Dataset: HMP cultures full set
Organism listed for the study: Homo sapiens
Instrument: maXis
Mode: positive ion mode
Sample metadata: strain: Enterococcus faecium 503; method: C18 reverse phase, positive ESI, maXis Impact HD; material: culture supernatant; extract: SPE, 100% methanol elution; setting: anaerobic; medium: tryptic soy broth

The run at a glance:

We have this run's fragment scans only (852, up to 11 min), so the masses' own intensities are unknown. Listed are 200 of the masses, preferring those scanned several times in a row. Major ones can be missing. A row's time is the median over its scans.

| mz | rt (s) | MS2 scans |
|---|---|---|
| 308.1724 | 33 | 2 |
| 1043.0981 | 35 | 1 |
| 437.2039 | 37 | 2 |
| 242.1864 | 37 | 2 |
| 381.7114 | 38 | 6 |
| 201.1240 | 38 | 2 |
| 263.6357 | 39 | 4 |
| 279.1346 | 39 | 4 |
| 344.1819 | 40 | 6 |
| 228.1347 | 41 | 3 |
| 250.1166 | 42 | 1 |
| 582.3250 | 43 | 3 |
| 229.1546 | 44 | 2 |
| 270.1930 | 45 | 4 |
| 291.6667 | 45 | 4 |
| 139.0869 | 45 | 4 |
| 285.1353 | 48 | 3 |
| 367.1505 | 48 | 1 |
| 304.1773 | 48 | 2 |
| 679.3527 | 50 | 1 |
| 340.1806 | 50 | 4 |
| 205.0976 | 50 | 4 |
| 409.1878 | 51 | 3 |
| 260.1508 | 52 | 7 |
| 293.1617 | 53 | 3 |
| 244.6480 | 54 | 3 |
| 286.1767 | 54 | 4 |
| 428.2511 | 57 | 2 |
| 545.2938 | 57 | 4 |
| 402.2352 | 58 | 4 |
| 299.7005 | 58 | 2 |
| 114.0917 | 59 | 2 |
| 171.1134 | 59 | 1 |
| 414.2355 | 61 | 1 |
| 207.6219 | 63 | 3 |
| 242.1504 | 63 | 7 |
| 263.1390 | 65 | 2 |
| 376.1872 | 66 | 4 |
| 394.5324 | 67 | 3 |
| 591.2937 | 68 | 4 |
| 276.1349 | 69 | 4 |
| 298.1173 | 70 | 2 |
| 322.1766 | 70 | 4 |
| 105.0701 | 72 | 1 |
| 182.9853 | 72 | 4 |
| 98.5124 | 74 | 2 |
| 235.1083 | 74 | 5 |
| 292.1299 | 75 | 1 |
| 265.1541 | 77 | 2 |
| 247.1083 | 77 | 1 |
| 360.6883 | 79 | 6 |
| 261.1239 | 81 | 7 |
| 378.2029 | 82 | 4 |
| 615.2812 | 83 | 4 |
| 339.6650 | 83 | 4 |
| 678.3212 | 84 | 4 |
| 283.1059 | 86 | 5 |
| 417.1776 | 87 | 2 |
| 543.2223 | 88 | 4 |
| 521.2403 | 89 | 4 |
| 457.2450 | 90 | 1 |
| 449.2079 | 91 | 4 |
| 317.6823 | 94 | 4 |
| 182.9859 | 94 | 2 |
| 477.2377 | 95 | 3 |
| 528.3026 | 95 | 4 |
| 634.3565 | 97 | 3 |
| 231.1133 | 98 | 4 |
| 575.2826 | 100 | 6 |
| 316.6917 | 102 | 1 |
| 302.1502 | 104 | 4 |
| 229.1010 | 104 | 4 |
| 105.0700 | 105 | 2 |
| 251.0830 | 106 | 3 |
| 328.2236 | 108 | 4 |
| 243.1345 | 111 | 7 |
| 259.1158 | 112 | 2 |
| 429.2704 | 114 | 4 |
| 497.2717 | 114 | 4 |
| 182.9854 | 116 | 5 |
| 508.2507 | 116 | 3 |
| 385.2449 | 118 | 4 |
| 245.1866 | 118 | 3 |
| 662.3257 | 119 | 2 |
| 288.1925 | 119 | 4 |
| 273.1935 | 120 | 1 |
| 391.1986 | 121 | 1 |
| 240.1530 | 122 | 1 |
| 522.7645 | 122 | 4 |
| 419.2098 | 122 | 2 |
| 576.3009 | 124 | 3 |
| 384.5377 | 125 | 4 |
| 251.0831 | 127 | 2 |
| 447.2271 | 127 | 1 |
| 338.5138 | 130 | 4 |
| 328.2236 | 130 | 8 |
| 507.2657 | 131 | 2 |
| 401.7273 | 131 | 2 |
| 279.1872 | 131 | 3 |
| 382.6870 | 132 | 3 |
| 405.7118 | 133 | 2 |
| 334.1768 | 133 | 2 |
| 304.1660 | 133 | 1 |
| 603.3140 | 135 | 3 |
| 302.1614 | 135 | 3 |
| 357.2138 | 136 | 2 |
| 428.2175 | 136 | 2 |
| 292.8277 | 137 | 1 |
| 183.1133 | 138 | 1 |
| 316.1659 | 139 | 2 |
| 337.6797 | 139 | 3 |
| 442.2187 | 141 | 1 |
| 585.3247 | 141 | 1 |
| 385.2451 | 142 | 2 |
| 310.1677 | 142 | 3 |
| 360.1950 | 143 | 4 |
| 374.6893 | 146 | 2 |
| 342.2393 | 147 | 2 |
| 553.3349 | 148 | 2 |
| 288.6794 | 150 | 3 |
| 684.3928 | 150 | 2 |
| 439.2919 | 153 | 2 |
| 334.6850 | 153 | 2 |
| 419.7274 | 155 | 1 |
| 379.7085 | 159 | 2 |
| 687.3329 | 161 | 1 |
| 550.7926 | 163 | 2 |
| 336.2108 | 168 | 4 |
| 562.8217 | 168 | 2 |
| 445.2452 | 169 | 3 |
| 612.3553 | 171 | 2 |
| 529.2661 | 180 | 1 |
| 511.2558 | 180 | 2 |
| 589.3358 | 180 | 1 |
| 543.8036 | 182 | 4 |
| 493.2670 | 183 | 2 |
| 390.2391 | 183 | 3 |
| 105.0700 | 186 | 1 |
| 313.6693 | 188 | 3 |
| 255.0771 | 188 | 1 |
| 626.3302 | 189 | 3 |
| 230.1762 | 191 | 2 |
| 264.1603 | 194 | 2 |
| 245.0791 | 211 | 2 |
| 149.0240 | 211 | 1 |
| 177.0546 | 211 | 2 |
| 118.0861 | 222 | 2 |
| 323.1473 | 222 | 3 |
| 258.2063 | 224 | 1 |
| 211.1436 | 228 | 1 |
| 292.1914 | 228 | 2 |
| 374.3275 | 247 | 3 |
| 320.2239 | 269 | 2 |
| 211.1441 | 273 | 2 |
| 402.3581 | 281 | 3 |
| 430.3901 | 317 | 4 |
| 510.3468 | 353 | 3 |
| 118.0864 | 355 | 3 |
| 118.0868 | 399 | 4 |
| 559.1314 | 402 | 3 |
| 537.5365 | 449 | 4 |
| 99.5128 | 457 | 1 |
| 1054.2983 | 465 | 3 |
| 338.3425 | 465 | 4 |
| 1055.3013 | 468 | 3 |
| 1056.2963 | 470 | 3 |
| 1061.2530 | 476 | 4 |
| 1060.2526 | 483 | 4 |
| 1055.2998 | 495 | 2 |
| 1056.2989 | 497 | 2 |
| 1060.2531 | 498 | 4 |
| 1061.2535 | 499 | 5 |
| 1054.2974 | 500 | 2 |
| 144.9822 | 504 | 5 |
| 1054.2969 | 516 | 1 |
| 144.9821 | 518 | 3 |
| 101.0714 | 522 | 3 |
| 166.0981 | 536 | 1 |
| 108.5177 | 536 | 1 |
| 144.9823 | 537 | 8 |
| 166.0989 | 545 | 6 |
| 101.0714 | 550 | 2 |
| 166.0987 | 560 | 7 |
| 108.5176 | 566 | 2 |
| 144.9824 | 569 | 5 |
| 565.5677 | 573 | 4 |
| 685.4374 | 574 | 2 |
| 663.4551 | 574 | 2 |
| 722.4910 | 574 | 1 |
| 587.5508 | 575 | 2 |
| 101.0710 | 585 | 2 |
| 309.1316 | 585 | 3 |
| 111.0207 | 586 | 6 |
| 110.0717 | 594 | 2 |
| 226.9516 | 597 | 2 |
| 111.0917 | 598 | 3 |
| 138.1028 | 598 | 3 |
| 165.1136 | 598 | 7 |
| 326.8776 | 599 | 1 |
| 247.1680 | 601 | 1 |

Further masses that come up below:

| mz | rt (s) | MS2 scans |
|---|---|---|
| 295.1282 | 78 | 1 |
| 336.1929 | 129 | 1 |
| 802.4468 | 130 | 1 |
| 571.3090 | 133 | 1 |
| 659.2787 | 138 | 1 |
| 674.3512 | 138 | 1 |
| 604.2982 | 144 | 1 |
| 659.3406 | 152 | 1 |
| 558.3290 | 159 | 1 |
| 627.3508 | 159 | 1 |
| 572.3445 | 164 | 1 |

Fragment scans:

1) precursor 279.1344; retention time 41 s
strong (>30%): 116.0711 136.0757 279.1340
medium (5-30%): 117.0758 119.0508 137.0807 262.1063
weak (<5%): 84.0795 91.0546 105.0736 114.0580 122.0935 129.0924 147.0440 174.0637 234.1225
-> Tentative: tyrosyl-proline (C14H18N2O4, [M+H]+), c1cc(O)ccc1CC(N)C(=O)N1CCCC1C(=O)O, or a close isomer.
Peaks:
  84.0795: C5H10N+
  91.0546: C7H7+
  116.0711: C5H10NO2+
  136.0757: C8H10NO+
  147.0440: C9H7O2+
  262.1063: C14H16NO4+
  279.1340: C14H19N2O4+ precursor

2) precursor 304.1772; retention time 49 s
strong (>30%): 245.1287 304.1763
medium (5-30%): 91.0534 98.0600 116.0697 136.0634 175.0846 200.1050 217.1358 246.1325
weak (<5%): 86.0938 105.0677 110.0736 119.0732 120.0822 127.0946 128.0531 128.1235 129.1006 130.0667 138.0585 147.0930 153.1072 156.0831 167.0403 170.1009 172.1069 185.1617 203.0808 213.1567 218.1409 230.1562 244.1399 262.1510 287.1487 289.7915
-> [M+H]+ of C15H21N5O2; probably N=C(N)NCCCC1NC(=O)C(Cc2ccccc2)NC1=O or a near isomer. Estimated probability 0.76. Class: Carboxylic acids and derivatives.
Peaks:
  91.0534: C7H7+
  98.0600: C5H8NO+
  116.0697: C5H10NO2+
  136.0634: C7H8N2O+•
  172.1069: C7H14N3O2+
  175.0846: C8H9N5+•
  203.0808: C11H11N2O2+
  245.1287: C14H17N2O2+
  287.1487: C15H19N4O2+
  304.1763: C15H22N5O2+ precursor

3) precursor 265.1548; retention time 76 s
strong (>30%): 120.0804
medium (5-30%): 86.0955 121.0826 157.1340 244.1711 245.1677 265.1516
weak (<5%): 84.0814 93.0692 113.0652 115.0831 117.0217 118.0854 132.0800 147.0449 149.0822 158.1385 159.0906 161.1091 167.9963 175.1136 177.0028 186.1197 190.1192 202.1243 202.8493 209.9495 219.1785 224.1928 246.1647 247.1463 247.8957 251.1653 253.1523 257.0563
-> [M+H]+ of C14H20N2O3; probably Phenylalanylvaline, CC(C)C(NC(=O)C(N)Cc1ccccc1)C(=O)O or a near isomer. Estimated probability 0.88.
Peaks:
  84.0814: C5H10N+
  86.0955: C5H12N+
  118.0854: C5H12NO2+
  120.0804: C8H10N+
  157.1340: C8H17N2O+
  265.1516: C14H21N2O3+ precursor

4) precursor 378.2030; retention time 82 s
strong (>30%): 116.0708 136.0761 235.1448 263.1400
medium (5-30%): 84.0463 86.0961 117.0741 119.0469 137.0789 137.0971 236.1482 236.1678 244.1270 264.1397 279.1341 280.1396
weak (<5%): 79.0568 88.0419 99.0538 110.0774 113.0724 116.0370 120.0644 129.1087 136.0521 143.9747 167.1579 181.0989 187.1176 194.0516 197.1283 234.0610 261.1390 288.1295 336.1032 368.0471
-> [M+H]+ of C19H27N3O5; a weak lead is Tyr-Val-Pro, CC(C)C(NC(=O)C(N)Cc1ccc(O)cc1)C(=O)N1CCCC1C(=O)O or something close to it. Estimated probability 0.67.
Peaks:
  86.0961: C5H12N+
  99.0538: C4H7N2O+
  116.0708: C5H10NO2+
  119.0469: C6H5N3+•
  136.0761: C8H10NO+
  235.1448: C13H19N2O2+
  244.1270: C10H18N3O4+
  261.1390: C18H17N2+
  263.1400: C14H19N2O3+
  279.1341: C14H19N2O4+

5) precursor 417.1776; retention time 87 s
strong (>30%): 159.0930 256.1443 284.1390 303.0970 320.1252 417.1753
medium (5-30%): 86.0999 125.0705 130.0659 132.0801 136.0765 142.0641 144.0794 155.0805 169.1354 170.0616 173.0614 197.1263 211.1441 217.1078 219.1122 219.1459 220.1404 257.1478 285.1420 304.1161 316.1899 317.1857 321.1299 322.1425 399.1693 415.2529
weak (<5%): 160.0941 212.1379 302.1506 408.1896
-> [M+H]+ of C20H24N4O6; probably O=C(O)CC(NC(=O)C(Cc1c[nH]c2ccccc12)NC(=O)C1CCCN1)C(=O)O or a near isomer. Estimated probability 0.77.
Peaks:
  125.0705: C6H9N2O+
  130.0659: C9H8N+
  132.0801: C9H10N+
  136.0765: C8H10NO+
  142.0641: C10H8N+
  144.0794: C10H10N+
  155.0805: C7H11N2O2+
  211.1441: C11H19N2O2+
  212.1379: C10H18N3O2+
  219.1122: C12H15N2O2+
  256.1443: C15H18N3O+
  284.1390: C16H18N3O2+
  303.0970: C15H15N2O5+
  304.1161: C16H18NO5+
  316.1899: C17H24N4O2+•
  317.1857: C18H25N2O3+
  417.1753: C20H25N4O6+ precursor

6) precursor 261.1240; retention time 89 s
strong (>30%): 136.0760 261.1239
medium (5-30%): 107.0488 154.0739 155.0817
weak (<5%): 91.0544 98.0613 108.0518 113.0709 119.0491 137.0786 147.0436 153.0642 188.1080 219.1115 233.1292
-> Tentative: cyclo(tyrosyl-prolyl) (C14H16N2O3, [M+H]+), O=C1C(Cc2ccc(O)cc2)N=C(O)C2CCCN12, or a close isomer.
Peaks:
  91.0544: C7H7+
  107.0488: C7H7O+
  113.0709: C5H9N2O+
  119.0491: C8H7O+
  136.0760: C8H10NO+
  147.0436: C9H7O2+
  153.0642: C7H9N2O2+
  154.0739: C7H10N2O2+•
  155.0817: C7H11N2O2+
  233.1292: C13H17N2O2+
  261.1239: C14H17N2O3+ precursor

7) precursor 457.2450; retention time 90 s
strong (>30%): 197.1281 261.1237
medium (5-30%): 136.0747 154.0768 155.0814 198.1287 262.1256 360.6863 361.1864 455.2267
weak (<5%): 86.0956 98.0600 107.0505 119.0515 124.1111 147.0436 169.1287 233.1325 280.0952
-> [M+H]+ of C24H32N4O5; a weak lead is Mabetailiamide, CC(C)C1NC(=O)C2CCCN2C(=O)C(Cc2ccc(O)cc2)NC(=O)C2CCCN2C1=O or something close to it. Estimated probability 0.58. Class: Carboxylic acids and derivatives.
Peaks:
  136.0747: C8H10NO+
  155.0814: C7H11N2O2+
  197.1281: C10H17N2O2+
  261.1237: C14H17N2O3+
  361.1864: C18H25N4O4+

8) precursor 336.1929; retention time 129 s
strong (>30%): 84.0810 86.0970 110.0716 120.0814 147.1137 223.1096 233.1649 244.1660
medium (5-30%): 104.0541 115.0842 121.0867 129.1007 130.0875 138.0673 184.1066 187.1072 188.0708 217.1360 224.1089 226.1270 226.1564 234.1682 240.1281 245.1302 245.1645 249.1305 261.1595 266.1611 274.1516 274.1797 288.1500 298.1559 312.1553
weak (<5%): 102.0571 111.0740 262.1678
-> [M+H]+ of C17H25N3O4; a weak lead is Leu-Phe-Gly, CC(C)CC(N)C(=O)NC(Cc1ccccc1)C(=O)NCC(=O)O or something close to it. This scan alone may not settle the call. Estimated probability 0.51.
Structure candidates for C17H25N3O4 [M+H]+, most likely first:
  31% Leu-Phe-Gly, CC(C)CC(N)C(=O)NC(Cc1ccccc1)C(=O)NCC(=O)O
  5% Ile-Phe-Gly, CCC(C)C(N)C(=O)NC(Cc1ccccc1)C(=O)NCC(=O)O
  64% other
Peaks:
  84.0810: C5H10N+
  86.0970: C5H12N+
  110.0716: C5H8N3+
  120.0814: C8H10N+
  129.1007: C6H13N2O+
  184.1066: C8H14N3O2+
  187.1072: C8H15N2O3+
  188.0708: C11H10NO2+
  233.1649: C14H21N2O+
  245.1645: C15H21N2O+
  261.1595: C15H21N2O2+
  266.1611: C14H22N2O3+•

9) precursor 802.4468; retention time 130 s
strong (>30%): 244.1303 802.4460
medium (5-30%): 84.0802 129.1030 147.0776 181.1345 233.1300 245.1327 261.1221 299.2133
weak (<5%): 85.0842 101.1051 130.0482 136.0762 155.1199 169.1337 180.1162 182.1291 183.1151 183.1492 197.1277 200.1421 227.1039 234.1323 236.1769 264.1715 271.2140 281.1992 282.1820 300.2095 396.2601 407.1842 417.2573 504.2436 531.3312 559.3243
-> [M+H]+ of C38H59N9O10; a weak lead is CC(NC(=O)C(N)CCCCN)C(=O)NC(C(=O)N1CCCC1C(=O)NC(Cc1ccc(O)cc1)C(=O)N1CCCC1C(=O)NC(CCC(N)=O)C(=O)O)C(C)C or something close to it. Estimated probability 0.68.
Peaks:
  84.0802: C5H10N+
  129.1030: C6H13N2O+
  136.0762: C8H10NO+
  147.0776: C8H9N3+•
  182.1291: C9H16N3O+
  183.1492: C10H19N2O+
  200.1421: C14H18N+
  227.1039: C11H11N6+
  233.1300: C18H17+
  261.1221: C14H17N2O3+
  281.1992: C19H25N2+
  299.2133: C8H27N8O4+
  802.4460: C38H60N9O10+ precursor

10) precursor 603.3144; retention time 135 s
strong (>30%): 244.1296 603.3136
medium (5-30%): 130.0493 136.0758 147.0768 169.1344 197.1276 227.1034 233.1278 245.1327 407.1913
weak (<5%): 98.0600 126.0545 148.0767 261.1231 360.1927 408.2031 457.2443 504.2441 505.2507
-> [M+H]+ of C29H42N6O8; probably CC(C)C(N)C(=O)N1CCCC1C(=O)NC(Cc1ccc(O)cc1)C(=O)N1CCCC1C(=O)NC(CCC(N)=O)C(=O)O or a near isomer. Estimated probability 0.78.
Peaks:
  130.0493: C5H8NO3+
  136.0758: C8H10NO+
  147.0768: C5H11N2O3+
  197.1276: C10H17N2O2+
  233.1278: C13H17N2O2+
  244.1296: C10H18N3O4+
  261.1231: C14H17N2O3+
  407.1913: C19H27N4O6+
  504.2441: C24H34N5O7+
  603.3136: C29H43N6O8+ precursor

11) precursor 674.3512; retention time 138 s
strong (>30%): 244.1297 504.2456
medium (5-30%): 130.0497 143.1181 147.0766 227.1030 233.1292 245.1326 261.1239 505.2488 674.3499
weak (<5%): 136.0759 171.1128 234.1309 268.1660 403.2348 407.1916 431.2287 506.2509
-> [M+H]+ of C32H47N7O9; a weak lead is CC(N)C(=O)NC(C(=O)N1CCCC1C(=O)NC(Cc1ccc(O)cc1)C(=O)N1CCCC1C(=O)NC(CCC(N)=O)C(=O)O)C(C)C or something close to it. Estimated probability 0.51.
Peaks:
  130.0497: C5H8NO3+
  136.0759: C8H10NO+
  143.1181: C7H15N2O+
  147.0766: C5H11N2O3+
  233.1292: C13H17N2O2+
  261.1239: C14H17N2O3+
  674.3499: C32H48N7O9+ precursor

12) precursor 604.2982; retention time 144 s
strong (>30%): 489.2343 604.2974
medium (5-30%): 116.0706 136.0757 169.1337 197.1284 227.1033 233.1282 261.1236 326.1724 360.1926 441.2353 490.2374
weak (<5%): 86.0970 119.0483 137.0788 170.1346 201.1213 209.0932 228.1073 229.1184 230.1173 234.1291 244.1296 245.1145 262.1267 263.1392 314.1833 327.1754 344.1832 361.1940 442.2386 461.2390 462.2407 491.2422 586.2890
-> [M+H]+ of C29H41N5O9; probably beta-casochemotide-1, CC(C)C(NC(=O)C1CCCN1C(=O)C(N)Cc1ccc(O)cc1)C(=O)NC(CCC(=O)O)C(=O)N1CCCC1C(=O)O or a near isomer. Estimated probability 0.77. Class: Polypeptides.
Peaks:
  116.0706: C5H10NO2+
  119.0483: C8H7O+
  136.0757: C8H10NO+
  169.1337: C9H17N2O+
  197.1284: C10H17N2O2+
  227.1033: C10H15N2O4+
  229.1184: C10H17N2O4+
  230.1173: C14H16NO2+
  233.1282: C13H17N2O2+
  261.1236: C14H17N2O3+
  489.2343: C24H33N4O7+
  604.2974: C29H42N5O9+ precursor

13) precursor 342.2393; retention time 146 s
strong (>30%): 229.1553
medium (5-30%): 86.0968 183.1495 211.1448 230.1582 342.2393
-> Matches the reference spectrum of diprotin A. Formula C17H31N3O4, ion [M+H]+, structure CCC(C)C(N)C(=O)N1CCCC1C(=O)NC(C(=O)O)C(C)CC. Stereochemistry is not determined.
Peaks:
  86.0968: C5H12N+
  183.1495: C10H19N2O+
  211.1448: C11H19N2O2+
  229.1553: C11H21N2O3+
  342.2393: C17H32N3O4+ precursor

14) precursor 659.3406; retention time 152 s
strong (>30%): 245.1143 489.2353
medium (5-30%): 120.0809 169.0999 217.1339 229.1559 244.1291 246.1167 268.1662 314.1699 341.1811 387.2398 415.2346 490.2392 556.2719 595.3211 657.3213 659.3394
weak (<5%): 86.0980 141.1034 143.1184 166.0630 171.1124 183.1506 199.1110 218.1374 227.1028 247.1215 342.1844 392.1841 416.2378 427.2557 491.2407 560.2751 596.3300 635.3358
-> [M+H]+ of C32H46N6O9; probably CC(NC(=O)C(N)C(C)C)C(=O)N1CCCC1C(=O)NC(Cc1ccccc1)C(=O)N1CCCC1C(=O)NC(CCC(=O)O)C(=O)O or a near isomer. Estimated probability 0.76.
Peaks:
  120.0809: C8H10N+
  143.1184: C7H15N2O+
  169.0999: C13H13+
  171.1124: C8H15N2O2+
  217.1339: C13H17N2O+
  244.1291: C10H18N3O4+
  314.1699: C14H24N3O5+
  556.2719: C28H38N5O7+
  595.3211: C31H43N6O6+
  659.3394: C32H47N6O9+ precursor

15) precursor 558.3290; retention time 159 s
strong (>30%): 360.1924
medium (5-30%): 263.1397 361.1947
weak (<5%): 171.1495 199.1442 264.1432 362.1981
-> [M+H]+ of C29H43N5O6; probably CC(C)C(N)C(=O)NC(C(=O)N1CCCC1C(=O)N1CCCC1C(=O)NC(Cc1ccccc1)C(=O)O)C(C)C or a near isomer. Estimated probability 0.78.
Peaks:
  263.1397: C14H19N2O3+
  360.1924: C19H26N3O4+

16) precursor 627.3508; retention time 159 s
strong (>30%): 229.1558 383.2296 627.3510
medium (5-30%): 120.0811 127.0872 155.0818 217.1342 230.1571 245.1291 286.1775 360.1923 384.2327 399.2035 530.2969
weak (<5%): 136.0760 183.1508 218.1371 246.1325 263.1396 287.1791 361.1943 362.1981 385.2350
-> [M+H]+ of C32H46N6O7; probably Isoleucine, L-prolyl-phenylalanyl-prolylglycyl-prolyl-, CCC(C)C(NC(=O)C1CCCN1C(=O)CNC(=O)C1CCCN1C(=O)C(Cc1ccccc1)NC(=O)C1CCCN1)C(=O)O or a near isomer. Estimated probability 0.70.
Peaks:
  120.0811: C8H10N+
  127.0872: C6H11N2O+
  155.0818: C7H11N2O2+
  217.1342: C13H17N2O+
  229.1558: C11H21N2O3+
  245.1291: C14H17N2O2+
  399.2035: C21H27N4O4+
  530.2969: C27H40N5O6+
  627.3510: C32H47N6O7+ precursor

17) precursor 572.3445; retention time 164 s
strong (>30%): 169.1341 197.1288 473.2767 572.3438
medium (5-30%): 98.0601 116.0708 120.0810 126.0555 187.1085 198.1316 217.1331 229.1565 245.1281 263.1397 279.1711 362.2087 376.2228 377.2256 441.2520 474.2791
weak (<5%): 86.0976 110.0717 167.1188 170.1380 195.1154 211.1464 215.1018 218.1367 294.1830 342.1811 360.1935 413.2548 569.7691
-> [M+H]+ of C30H45N5O6; a weak lead is CC(C)CC(NC(=O)C(Cc1ccccc1)NC(=O)C1CCCN1C(=O)C1CCCN1C(=O)C(N)C(C)C)C(=O)O or something close to it. Estimated probability 0.54.
Peaks:
  98.0601: C5H8NO+
  116.0708: C5H10NO2+
  120.0810: C8H10N+
  126.0555: C6H8NO2+
  169.1341: C9H17N2O+
  187.1085: C8H15N2O3+
  197.1288: C10H17N2O2+
  217.1331: C13H17N2O+
  245.1281: C14H17N2O2+
  263.1397: C14H19N2O3+
  279.1711: C15H23N2O3+
  376.2228: C20H30N3O4+
  441.2520: C29H33N2O2+
  572.3438: C30H46N5O6+ precursor

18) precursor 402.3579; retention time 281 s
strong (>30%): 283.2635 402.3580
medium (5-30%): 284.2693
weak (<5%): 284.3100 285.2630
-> [M]+ of C23H48NO4; a weak lead is 2-hexadecanoyloxyethyl-bis(2-hydroxyethyl)-methylazanium, CCCCCCCCCCCCCCCC(=O)OCC[N+](C)(CCO)CCO or something close to it. This scan alone may not settle the call. Estimated probability 0.64.
Peaks:
  283.2635: C18H35O2+
  402.3580: C23H48NO4+ precursor

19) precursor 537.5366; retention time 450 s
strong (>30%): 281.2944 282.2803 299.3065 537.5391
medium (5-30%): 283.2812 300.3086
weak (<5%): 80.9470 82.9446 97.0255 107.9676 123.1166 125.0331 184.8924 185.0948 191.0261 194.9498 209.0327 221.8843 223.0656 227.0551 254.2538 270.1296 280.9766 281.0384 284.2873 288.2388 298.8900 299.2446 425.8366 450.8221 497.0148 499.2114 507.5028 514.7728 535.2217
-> [M+H]+ of C34H68N2O2; a weak lead is N-[2-(hexadecanoylamino)ethyl]hexadecanamide, CCCCCCCCCCCCCCCC(=O)NCCNC(=O)CCCCCCCCCCCCCCC or something close to it. Estimated probability 0.65. Class: Fatty Acyls.
Peaks:
  281.2944: C18H37N2+
  282.2803: C18H36NO+
  299.3065: C18H39N2O+
  537.5391: C34H69N2O2+ precursor

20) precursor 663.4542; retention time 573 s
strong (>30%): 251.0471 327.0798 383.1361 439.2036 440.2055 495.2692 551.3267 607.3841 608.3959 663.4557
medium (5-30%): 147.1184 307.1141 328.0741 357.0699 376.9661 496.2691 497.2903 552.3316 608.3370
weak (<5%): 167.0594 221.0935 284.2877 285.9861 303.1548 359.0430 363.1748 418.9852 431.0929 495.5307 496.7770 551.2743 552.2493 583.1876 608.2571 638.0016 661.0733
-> Likely Tris(2,4-di-tert-butylphenyl)phosphate, CC(C)(C)c1ccc(OP(=O)(Oc2ccc(C(C)(C)C)cc2C(C)(C)C)Oc2ccc(C(C)(C)C)cc2C(C)(C)C)c(C(C)(C)C)c1 (C42H63O4P, [M+H]+).

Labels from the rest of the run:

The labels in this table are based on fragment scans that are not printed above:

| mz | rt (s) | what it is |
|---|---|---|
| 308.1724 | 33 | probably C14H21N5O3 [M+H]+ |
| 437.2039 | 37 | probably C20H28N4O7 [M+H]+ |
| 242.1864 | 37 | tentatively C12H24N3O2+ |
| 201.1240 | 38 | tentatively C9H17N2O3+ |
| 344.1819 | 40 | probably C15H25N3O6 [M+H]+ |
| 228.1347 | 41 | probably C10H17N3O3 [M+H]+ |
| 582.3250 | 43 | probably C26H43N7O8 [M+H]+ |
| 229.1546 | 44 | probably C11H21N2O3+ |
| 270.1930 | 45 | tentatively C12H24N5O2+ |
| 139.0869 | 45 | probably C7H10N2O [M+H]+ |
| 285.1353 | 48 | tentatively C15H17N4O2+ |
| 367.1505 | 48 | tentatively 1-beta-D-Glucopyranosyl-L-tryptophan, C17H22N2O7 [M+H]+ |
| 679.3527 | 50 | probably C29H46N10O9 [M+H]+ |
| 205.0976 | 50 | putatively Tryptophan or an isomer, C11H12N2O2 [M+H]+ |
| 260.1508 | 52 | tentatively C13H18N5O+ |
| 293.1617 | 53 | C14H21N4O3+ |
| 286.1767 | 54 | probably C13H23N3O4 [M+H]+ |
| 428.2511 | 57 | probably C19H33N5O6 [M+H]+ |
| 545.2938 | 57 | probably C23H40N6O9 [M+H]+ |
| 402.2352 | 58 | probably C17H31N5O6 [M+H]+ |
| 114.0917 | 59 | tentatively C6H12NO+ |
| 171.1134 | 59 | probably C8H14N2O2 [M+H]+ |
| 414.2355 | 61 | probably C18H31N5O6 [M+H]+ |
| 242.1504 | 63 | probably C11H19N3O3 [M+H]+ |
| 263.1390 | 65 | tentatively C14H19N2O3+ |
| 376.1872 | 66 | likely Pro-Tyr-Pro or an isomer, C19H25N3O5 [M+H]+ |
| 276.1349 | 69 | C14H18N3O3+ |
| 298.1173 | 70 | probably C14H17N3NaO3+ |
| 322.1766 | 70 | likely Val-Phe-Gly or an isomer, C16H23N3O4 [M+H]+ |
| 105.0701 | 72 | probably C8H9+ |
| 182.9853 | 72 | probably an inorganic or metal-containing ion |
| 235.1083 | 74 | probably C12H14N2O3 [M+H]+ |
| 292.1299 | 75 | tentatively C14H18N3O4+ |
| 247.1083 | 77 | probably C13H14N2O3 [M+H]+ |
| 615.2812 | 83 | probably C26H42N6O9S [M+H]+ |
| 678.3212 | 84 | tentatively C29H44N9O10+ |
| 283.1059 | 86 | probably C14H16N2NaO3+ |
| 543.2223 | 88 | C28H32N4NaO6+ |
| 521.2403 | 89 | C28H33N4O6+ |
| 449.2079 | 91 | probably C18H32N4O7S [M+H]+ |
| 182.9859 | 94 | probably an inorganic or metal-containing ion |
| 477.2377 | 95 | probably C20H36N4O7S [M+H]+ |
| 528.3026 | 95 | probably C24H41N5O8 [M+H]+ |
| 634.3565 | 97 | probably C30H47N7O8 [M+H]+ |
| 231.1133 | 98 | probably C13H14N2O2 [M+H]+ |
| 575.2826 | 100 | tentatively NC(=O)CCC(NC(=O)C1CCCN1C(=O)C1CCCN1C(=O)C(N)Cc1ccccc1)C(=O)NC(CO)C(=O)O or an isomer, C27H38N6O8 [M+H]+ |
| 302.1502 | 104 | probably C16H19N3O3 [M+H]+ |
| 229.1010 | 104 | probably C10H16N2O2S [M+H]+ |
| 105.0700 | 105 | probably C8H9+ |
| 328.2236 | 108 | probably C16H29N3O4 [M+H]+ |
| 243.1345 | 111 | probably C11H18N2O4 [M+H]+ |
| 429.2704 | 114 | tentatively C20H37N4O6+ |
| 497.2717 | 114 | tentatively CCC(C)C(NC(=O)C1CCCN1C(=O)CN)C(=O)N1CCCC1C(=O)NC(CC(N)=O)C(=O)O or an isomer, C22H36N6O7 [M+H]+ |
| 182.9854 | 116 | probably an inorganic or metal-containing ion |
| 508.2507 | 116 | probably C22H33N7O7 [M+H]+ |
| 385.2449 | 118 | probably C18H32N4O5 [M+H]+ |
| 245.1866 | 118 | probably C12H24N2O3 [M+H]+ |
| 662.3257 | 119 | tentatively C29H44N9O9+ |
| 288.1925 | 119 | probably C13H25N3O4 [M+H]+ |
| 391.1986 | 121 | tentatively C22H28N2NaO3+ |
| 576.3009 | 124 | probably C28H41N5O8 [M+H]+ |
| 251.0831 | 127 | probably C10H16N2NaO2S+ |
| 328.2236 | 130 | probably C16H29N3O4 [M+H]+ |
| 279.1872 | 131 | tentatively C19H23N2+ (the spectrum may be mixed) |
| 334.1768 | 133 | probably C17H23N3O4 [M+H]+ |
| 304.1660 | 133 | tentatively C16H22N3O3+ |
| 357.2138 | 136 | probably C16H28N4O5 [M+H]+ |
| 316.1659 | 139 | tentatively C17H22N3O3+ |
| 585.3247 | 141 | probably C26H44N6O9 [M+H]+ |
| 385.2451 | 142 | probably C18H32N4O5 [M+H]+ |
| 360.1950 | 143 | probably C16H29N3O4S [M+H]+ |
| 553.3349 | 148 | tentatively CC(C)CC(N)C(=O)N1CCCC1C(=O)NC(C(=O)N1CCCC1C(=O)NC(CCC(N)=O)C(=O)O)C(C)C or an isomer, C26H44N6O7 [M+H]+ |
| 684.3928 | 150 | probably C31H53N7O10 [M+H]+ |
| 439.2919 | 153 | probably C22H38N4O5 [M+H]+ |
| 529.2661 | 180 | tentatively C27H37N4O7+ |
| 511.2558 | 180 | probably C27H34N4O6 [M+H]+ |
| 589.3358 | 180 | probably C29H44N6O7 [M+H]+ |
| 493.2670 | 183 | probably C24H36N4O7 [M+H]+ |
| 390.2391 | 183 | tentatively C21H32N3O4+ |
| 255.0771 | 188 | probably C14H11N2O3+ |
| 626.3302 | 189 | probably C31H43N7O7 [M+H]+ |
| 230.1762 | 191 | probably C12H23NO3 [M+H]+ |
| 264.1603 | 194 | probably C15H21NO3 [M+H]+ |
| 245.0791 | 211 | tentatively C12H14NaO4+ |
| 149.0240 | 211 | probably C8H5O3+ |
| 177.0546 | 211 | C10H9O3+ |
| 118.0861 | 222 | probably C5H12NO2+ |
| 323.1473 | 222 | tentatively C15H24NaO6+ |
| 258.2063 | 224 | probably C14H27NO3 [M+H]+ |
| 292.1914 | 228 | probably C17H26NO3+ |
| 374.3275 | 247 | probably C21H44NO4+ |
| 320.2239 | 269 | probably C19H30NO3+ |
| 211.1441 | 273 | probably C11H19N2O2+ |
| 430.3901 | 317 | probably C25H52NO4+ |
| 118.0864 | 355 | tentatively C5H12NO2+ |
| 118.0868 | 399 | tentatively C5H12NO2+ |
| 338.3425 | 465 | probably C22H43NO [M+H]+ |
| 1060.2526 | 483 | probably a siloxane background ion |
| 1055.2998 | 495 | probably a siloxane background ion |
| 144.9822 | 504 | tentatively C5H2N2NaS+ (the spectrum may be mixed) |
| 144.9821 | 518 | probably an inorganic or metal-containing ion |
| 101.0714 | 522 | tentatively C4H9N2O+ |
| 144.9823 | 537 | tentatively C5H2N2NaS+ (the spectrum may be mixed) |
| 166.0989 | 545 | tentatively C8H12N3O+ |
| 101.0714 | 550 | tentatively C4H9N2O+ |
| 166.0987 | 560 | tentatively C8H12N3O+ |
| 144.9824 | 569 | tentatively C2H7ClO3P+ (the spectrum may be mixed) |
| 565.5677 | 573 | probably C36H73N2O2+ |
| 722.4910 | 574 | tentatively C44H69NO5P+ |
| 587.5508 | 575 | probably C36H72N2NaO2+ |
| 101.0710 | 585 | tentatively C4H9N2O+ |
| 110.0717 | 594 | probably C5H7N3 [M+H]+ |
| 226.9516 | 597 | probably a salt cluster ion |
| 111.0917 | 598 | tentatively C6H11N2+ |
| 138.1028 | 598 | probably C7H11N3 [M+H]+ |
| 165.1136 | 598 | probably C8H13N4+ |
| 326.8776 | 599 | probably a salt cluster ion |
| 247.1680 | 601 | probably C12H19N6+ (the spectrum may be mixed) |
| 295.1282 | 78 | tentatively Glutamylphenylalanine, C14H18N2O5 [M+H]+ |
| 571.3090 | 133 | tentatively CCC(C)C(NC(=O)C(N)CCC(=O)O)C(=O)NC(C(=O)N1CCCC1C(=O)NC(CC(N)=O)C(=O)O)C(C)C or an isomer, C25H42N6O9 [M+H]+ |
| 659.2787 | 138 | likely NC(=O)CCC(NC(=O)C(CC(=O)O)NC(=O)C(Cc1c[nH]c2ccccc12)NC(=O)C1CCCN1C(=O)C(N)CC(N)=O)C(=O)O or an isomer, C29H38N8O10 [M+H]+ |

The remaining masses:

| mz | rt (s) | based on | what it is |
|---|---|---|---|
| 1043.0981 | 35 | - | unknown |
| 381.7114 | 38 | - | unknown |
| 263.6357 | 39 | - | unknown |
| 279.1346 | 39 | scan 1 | tentatively tyrosyl-proline or an isomer, C14H18N2O4 [M+H]+ |
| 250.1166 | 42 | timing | probably [M+Na]+ of the molecule that gives 228.1347 (C10H17N3O3) |
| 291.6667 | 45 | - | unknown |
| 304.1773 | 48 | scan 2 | likely N=C(N)NCCCC1NC(=O)C(Cc2ccccc2)NC1=O or an isomer, C15H21N5O2 [M+H]+ |
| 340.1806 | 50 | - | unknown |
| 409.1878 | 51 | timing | probably [2M+H]+ of the molecule that gives 205.0976 (putatively Tryptophan or an isomer) |
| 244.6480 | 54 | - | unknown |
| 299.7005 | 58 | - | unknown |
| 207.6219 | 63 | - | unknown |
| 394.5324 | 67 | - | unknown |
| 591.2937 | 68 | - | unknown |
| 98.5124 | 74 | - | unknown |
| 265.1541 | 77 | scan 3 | likely Phenylalanylvaline or an isomer, C14H20N2O3 [M+H]+ |
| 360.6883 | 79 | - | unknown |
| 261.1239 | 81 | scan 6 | tentatively cyclo(tyrosyl-prolyl) or an isomer, C14H16N2O3 [M+H]+ |
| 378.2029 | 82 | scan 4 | tentatively Tyr-Val-Pro or an isomer, C19H27N3O5 [M+H]+ |
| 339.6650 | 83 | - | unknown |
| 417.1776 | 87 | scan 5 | likely O=C(O)CC(NC(=O)C(Cc1c[nH]c2ccccc12)NC(=O)C1CCCN1)C(=O)O or an isomer, C20H24N4O6 [M+H]+ |
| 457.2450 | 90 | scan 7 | tentatively Mabetailiamide or an isomer, C24H32N4O5 [M+H]+ |
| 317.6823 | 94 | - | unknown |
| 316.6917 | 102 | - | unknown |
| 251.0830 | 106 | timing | probably [M+Na]+ of the molecule that gives 229.1010 (C10H16N2O2S) |
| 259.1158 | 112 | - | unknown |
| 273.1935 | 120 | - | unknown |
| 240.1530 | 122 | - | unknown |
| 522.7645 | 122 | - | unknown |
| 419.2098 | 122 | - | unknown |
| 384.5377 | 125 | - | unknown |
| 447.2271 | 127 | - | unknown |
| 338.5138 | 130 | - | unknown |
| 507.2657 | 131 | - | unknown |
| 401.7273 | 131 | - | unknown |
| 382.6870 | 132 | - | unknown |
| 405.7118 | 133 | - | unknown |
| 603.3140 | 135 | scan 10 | likely CC(C)C(N)C(=O)N1CCCC1C(=O)NC(Cc1ccc(O)cc1)C(=O)N1CCCC1C(=O)NC(CCC(N)=O)C(=O)O or an isomer, C29H42N6O8 [M+H]+ |
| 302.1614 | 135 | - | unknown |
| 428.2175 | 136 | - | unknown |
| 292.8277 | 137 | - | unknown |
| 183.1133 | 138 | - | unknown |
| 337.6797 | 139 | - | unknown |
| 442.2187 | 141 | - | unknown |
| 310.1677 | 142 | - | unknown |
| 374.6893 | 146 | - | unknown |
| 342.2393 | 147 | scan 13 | putatively diprotin A or an isomer, C17H31N3O4 [M+H]+ |
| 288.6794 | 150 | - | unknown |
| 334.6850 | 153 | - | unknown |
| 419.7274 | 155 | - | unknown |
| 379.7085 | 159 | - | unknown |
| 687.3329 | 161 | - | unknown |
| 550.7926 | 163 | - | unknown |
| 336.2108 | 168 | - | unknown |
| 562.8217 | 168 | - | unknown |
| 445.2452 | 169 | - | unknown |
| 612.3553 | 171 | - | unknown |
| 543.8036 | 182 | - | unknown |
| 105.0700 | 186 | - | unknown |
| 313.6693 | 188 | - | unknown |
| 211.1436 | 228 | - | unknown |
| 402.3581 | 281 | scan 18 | tentatively 2-hexadecanoyloxyethyl-bis(2-hydroxyethyl)-methylazanium or an isomer, C23H48NO4 [M]+, usually a lab contaminant |
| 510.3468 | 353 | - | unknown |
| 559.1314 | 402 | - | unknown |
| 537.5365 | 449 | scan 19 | tentatively N-[2-(hexadecanoylamino)ethyl]hexadecanamide or an isomer, C34H68N2O2 [M+H]+, usually a lab contaminant |
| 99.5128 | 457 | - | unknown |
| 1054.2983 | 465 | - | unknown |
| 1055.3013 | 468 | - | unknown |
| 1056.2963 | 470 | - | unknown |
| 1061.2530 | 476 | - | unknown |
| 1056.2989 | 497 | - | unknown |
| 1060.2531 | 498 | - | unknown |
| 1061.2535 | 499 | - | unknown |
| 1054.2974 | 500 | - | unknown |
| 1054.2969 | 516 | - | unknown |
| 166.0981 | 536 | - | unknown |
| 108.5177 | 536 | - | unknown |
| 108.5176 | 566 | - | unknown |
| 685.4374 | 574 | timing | probably [M+Na]+ of the molecule that gives 663.4551 (likely Tris(2,4-di-tert-butylphenyl)phosphate), usually a lab contaminant |
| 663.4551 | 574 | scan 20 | likely Tris(2,4-di-tert-butylphenyl)phosphate, C42H63O4P [M+H]+, usually a lab contaminant |
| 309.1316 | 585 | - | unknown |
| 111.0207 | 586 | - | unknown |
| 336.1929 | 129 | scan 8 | tentatively Leu-Phe-Gly or an isomer, C17H25N3O4 [M+H]+ |
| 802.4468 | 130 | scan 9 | tentatively CC(NC(=O)C(N)CCCCN)C(=O)NC(C(=O)N1CCCC1C(=O)NC(Cc1ccc(O)cc1)C(=O)N1CCCC1C(=O)NC(CCC(N)=O)C(=O)O)C(C)C or an isomer, C38H59N9O10 [M+H]+ |
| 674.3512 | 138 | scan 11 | tentatively CC(N)C(=O)NC(C(=O)N1CCCC1C(=O)NC(Cc1ccc(O)cc1)C(=O)N1CCCC1C(=O)NC(CCC(N)=O)C(=O)O)C(C)C or an isomer, C32H47N7O9 [M+H]+ |
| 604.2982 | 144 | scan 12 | likely beta-casochemotide-1 or an isomer, C29H41N5O9 [M+H]+ |
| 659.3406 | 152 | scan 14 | likely CC(NC(=O)C(N)C(C)C)C(=O)N1CCCC1C(=O)NC(Cc1ccccc1)C(=O)N1CCCC1C(=O)NC(CCC(=O)O)C(=O)O or an isomer, C32H46N6O9 [M+H]+ |
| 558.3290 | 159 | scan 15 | likely CC(C)C(N)C(=O)NC(C(=O)N1CCCC1C(=O)N1CCCC1C(=O)NC(Cc1ccccc1)C(=O)O)C(C)C or an isomer, C29H43N5O6 [M+H]+ |
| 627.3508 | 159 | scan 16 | likely Isoleucine, L-prolyl-phenylalanyl-prolylglycyl-prolyl- or an isomer, C32H46N6O7 [M+H]+ |
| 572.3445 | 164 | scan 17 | tentatively CC(C)CC(NC(=O)C(Cc1ccccc1)NC(=O)C1CCCN1C(=O)C1CCCN1C(=O)C(N)C(C)C)C(=O)O or an isomer, C30H45N5O6 [M+H]+ |

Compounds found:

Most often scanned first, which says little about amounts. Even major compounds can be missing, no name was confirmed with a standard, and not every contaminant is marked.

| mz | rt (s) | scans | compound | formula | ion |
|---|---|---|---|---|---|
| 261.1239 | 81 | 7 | tentatively cyclo(tyrosyl-prolyl) or an isomer | C14H16N2O3 | [M+H]+ |
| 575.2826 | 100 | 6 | tentatively NC(=O)CCC(NC(=O)C1CCCN1C(=O)C1CCCN1C(=O)C(N)Cc1ccccc1)C(=O)NC(CO)C(=O)O or an isomer | C27H38N6O8 | [M+H]+ |
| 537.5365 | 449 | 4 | tentatively N-[2-(hexadecanoylamino)ethyl]hexadecanamide or an isomer, usually a lab contaminant | C34H68N2O2 | [M+H]+ |
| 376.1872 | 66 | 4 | likely Pro-Tyr-Pro or an isomer | C19H25N3O5 | [M+H]+ |
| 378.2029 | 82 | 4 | tentatively Tyr-Val-Pro or an isomer | C19H27N3O5 | [M+H]+ |
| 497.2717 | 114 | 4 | tentatively CCC(C)C(NC(=O)C1CCCN1C(=O)CN)C(=O)N1CCCC1C(=O)NC(CC(N)=O)C(=O)O or an isomer | C22H36N6O7 | [M+H]+ |
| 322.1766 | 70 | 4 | likely Val-Phe-Gly or an isomer | C16H23N3O4 | [M+H]+ |
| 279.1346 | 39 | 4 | tentatively tyrosyl-proline or an isomer | C14H18N2O4 | [M+H]+ |
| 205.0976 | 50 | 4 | putatively Tryptophan or an isomer | C11H12N2O2 | [M+H]+ |
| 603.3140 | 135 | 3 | likely CC(C)C(N)C(=O)N1CCCC1C(=O)NC(Cc1ccc(O)cc1)C(=O)N1CCCC1C(=O)NC(CCC(N)=O)C(=O)O or an isomer | C29H42N6O8 | [M+H]+ |
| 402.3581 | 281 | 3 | tentatively 2-hexadecanoyloxyethyl-bis(2-hydroxyethyl)-methylazanium or an isomer, usually a lab contaminant | C23H48NO4 | [M]+ |
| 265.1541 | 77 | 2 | likely Phenylalanylvaline or an isomer | C14H20N2O3 | [M+H]+ |
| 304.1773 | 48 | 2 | likely N=C(N)NCCCC1NC(=O)C(Cc2ccccc2)NC1=O or an isomer | C15H21N5O2 | [M+H]+ |
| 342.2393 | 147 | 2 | putatively diprotin A or an isomer | C17H31N3O4 | [M+H]+ |
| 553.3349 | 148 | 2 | tentatively CC(C)CC(N)C(=O)N1CCCC1C(=O)NC(C(=O)N1CCCC1C(=O)NC(CCC(N)=O)C(=O)O)C(C)C or an isomer | C26H44N6O7 | [M+H]+ |
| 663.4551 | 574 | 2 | likely Tris(2,4-di-tert-butylphenyl)phosphate, usually a lab contaminant | C42H63O4P | [M+H]+ |
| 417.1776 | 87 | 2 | likely O=C(O)CC(NC(=O)C(Cc1c[nH]c2ccccc12)NC(=O)C1CCCN1)C(=O)O or an isomer | C20H24N4O6 | [M+H]+ |
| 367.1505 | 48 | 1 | tentatively 1-beta-D-Glucopyranosyl-L-tryptophan | C17H22N2O7 | [M+H]+ |
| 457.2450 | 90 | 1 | tentatively Mabetailiamide or an isomer | C24H32N4O5 | [M+H]+ |
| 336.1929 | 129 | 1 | tentatively Leu-Phe-Gly or an isomer | C17H25N3O4 | [M+H]+ |
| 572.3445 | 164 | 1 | tentatively CC(C)CC(NC(=O)C(Cc1ccccc1)NC(=O)C1CCCN1C(=O)C1CCCN1C(=O)C(N)C(C)C)C(=O)O or an isomer | C30H45N5O6 | [M+H]+ |
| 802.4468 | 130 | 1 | tentatively CC(NC(=O)C(N)CCCCN)C(=O)NC(C(=O)N1CCCC1C(=O)NC(Cc1ccc(O)cc1)C(=O)N1CCCC1C(=O)NC(CCC(N)=O)C(=O)O)C(C)C or an isomer | C38H59N9O10 | [M+H]+ |
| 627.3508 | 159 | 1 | likely Isoleucine, L-prolyl-phenylalanyl-prolylglycyl-prolyl- or an isomer | C32H46N6O7 | [M+H]+ |
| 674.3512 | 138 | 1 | tentatively CC(N)C(=O)NC(C(=O)N1CCCC1C(=O)NC(Cc1ccc(O)cc1)C(=O)N1CCCC1C(=O)NC(CCC(N)=O)C(=O)O)C(C)C or an isomer | C32H47N7O9 | [M+H]+ |
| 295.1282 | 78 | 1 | tentatively Glutamylphenylalanine | C14H18N2O5 | [M+H]+ |
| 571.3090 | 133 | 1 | tentatively CCC(C)C(NC(=O)C(N)CCC(=O)O)C(=O)NC(C(=O)N1CCCC1C(=O)NC(CC(N)=O)C(=O)O)C(C)C or an isomer | C25H42N6O9 | [M+H]+ |
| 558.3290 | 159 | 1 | likely CC(C)C(N)C(=O)NC(C(=O)N1CCCC1C(=O)N1CCCC1C(=O)NC(Cc1ccccc1)C(=O)O)C(C)C or an isomer | C29H43N5O6 | [M+H]+ |
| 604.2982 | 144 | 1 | likely beta-casochemotide-1 or an isomer | C29H41N5O9 | [M+H]+ |
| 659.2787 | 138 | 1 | likely NC(=O)CCC(NC(=O)C(CC(=O)O)NC(=O)C(Cc1c[nH]c2ccccc12)NC(=O)C1CCCN1C(=O)C(N)CC(N)=O)C(=O)O or an isomer | C29H38N8O10 | [M+H]+ |
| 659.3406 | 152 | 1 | likely CC(NC(=O)C(N)C(C)C)C(=O)N1CCCC1C(=O)NC(Cc1ccccc1)C(=O)N1CCCC1C(=O)NC(CCC(=O)O)C(=O)O or an isomer | C32H46N6O9 | [M+H]+ |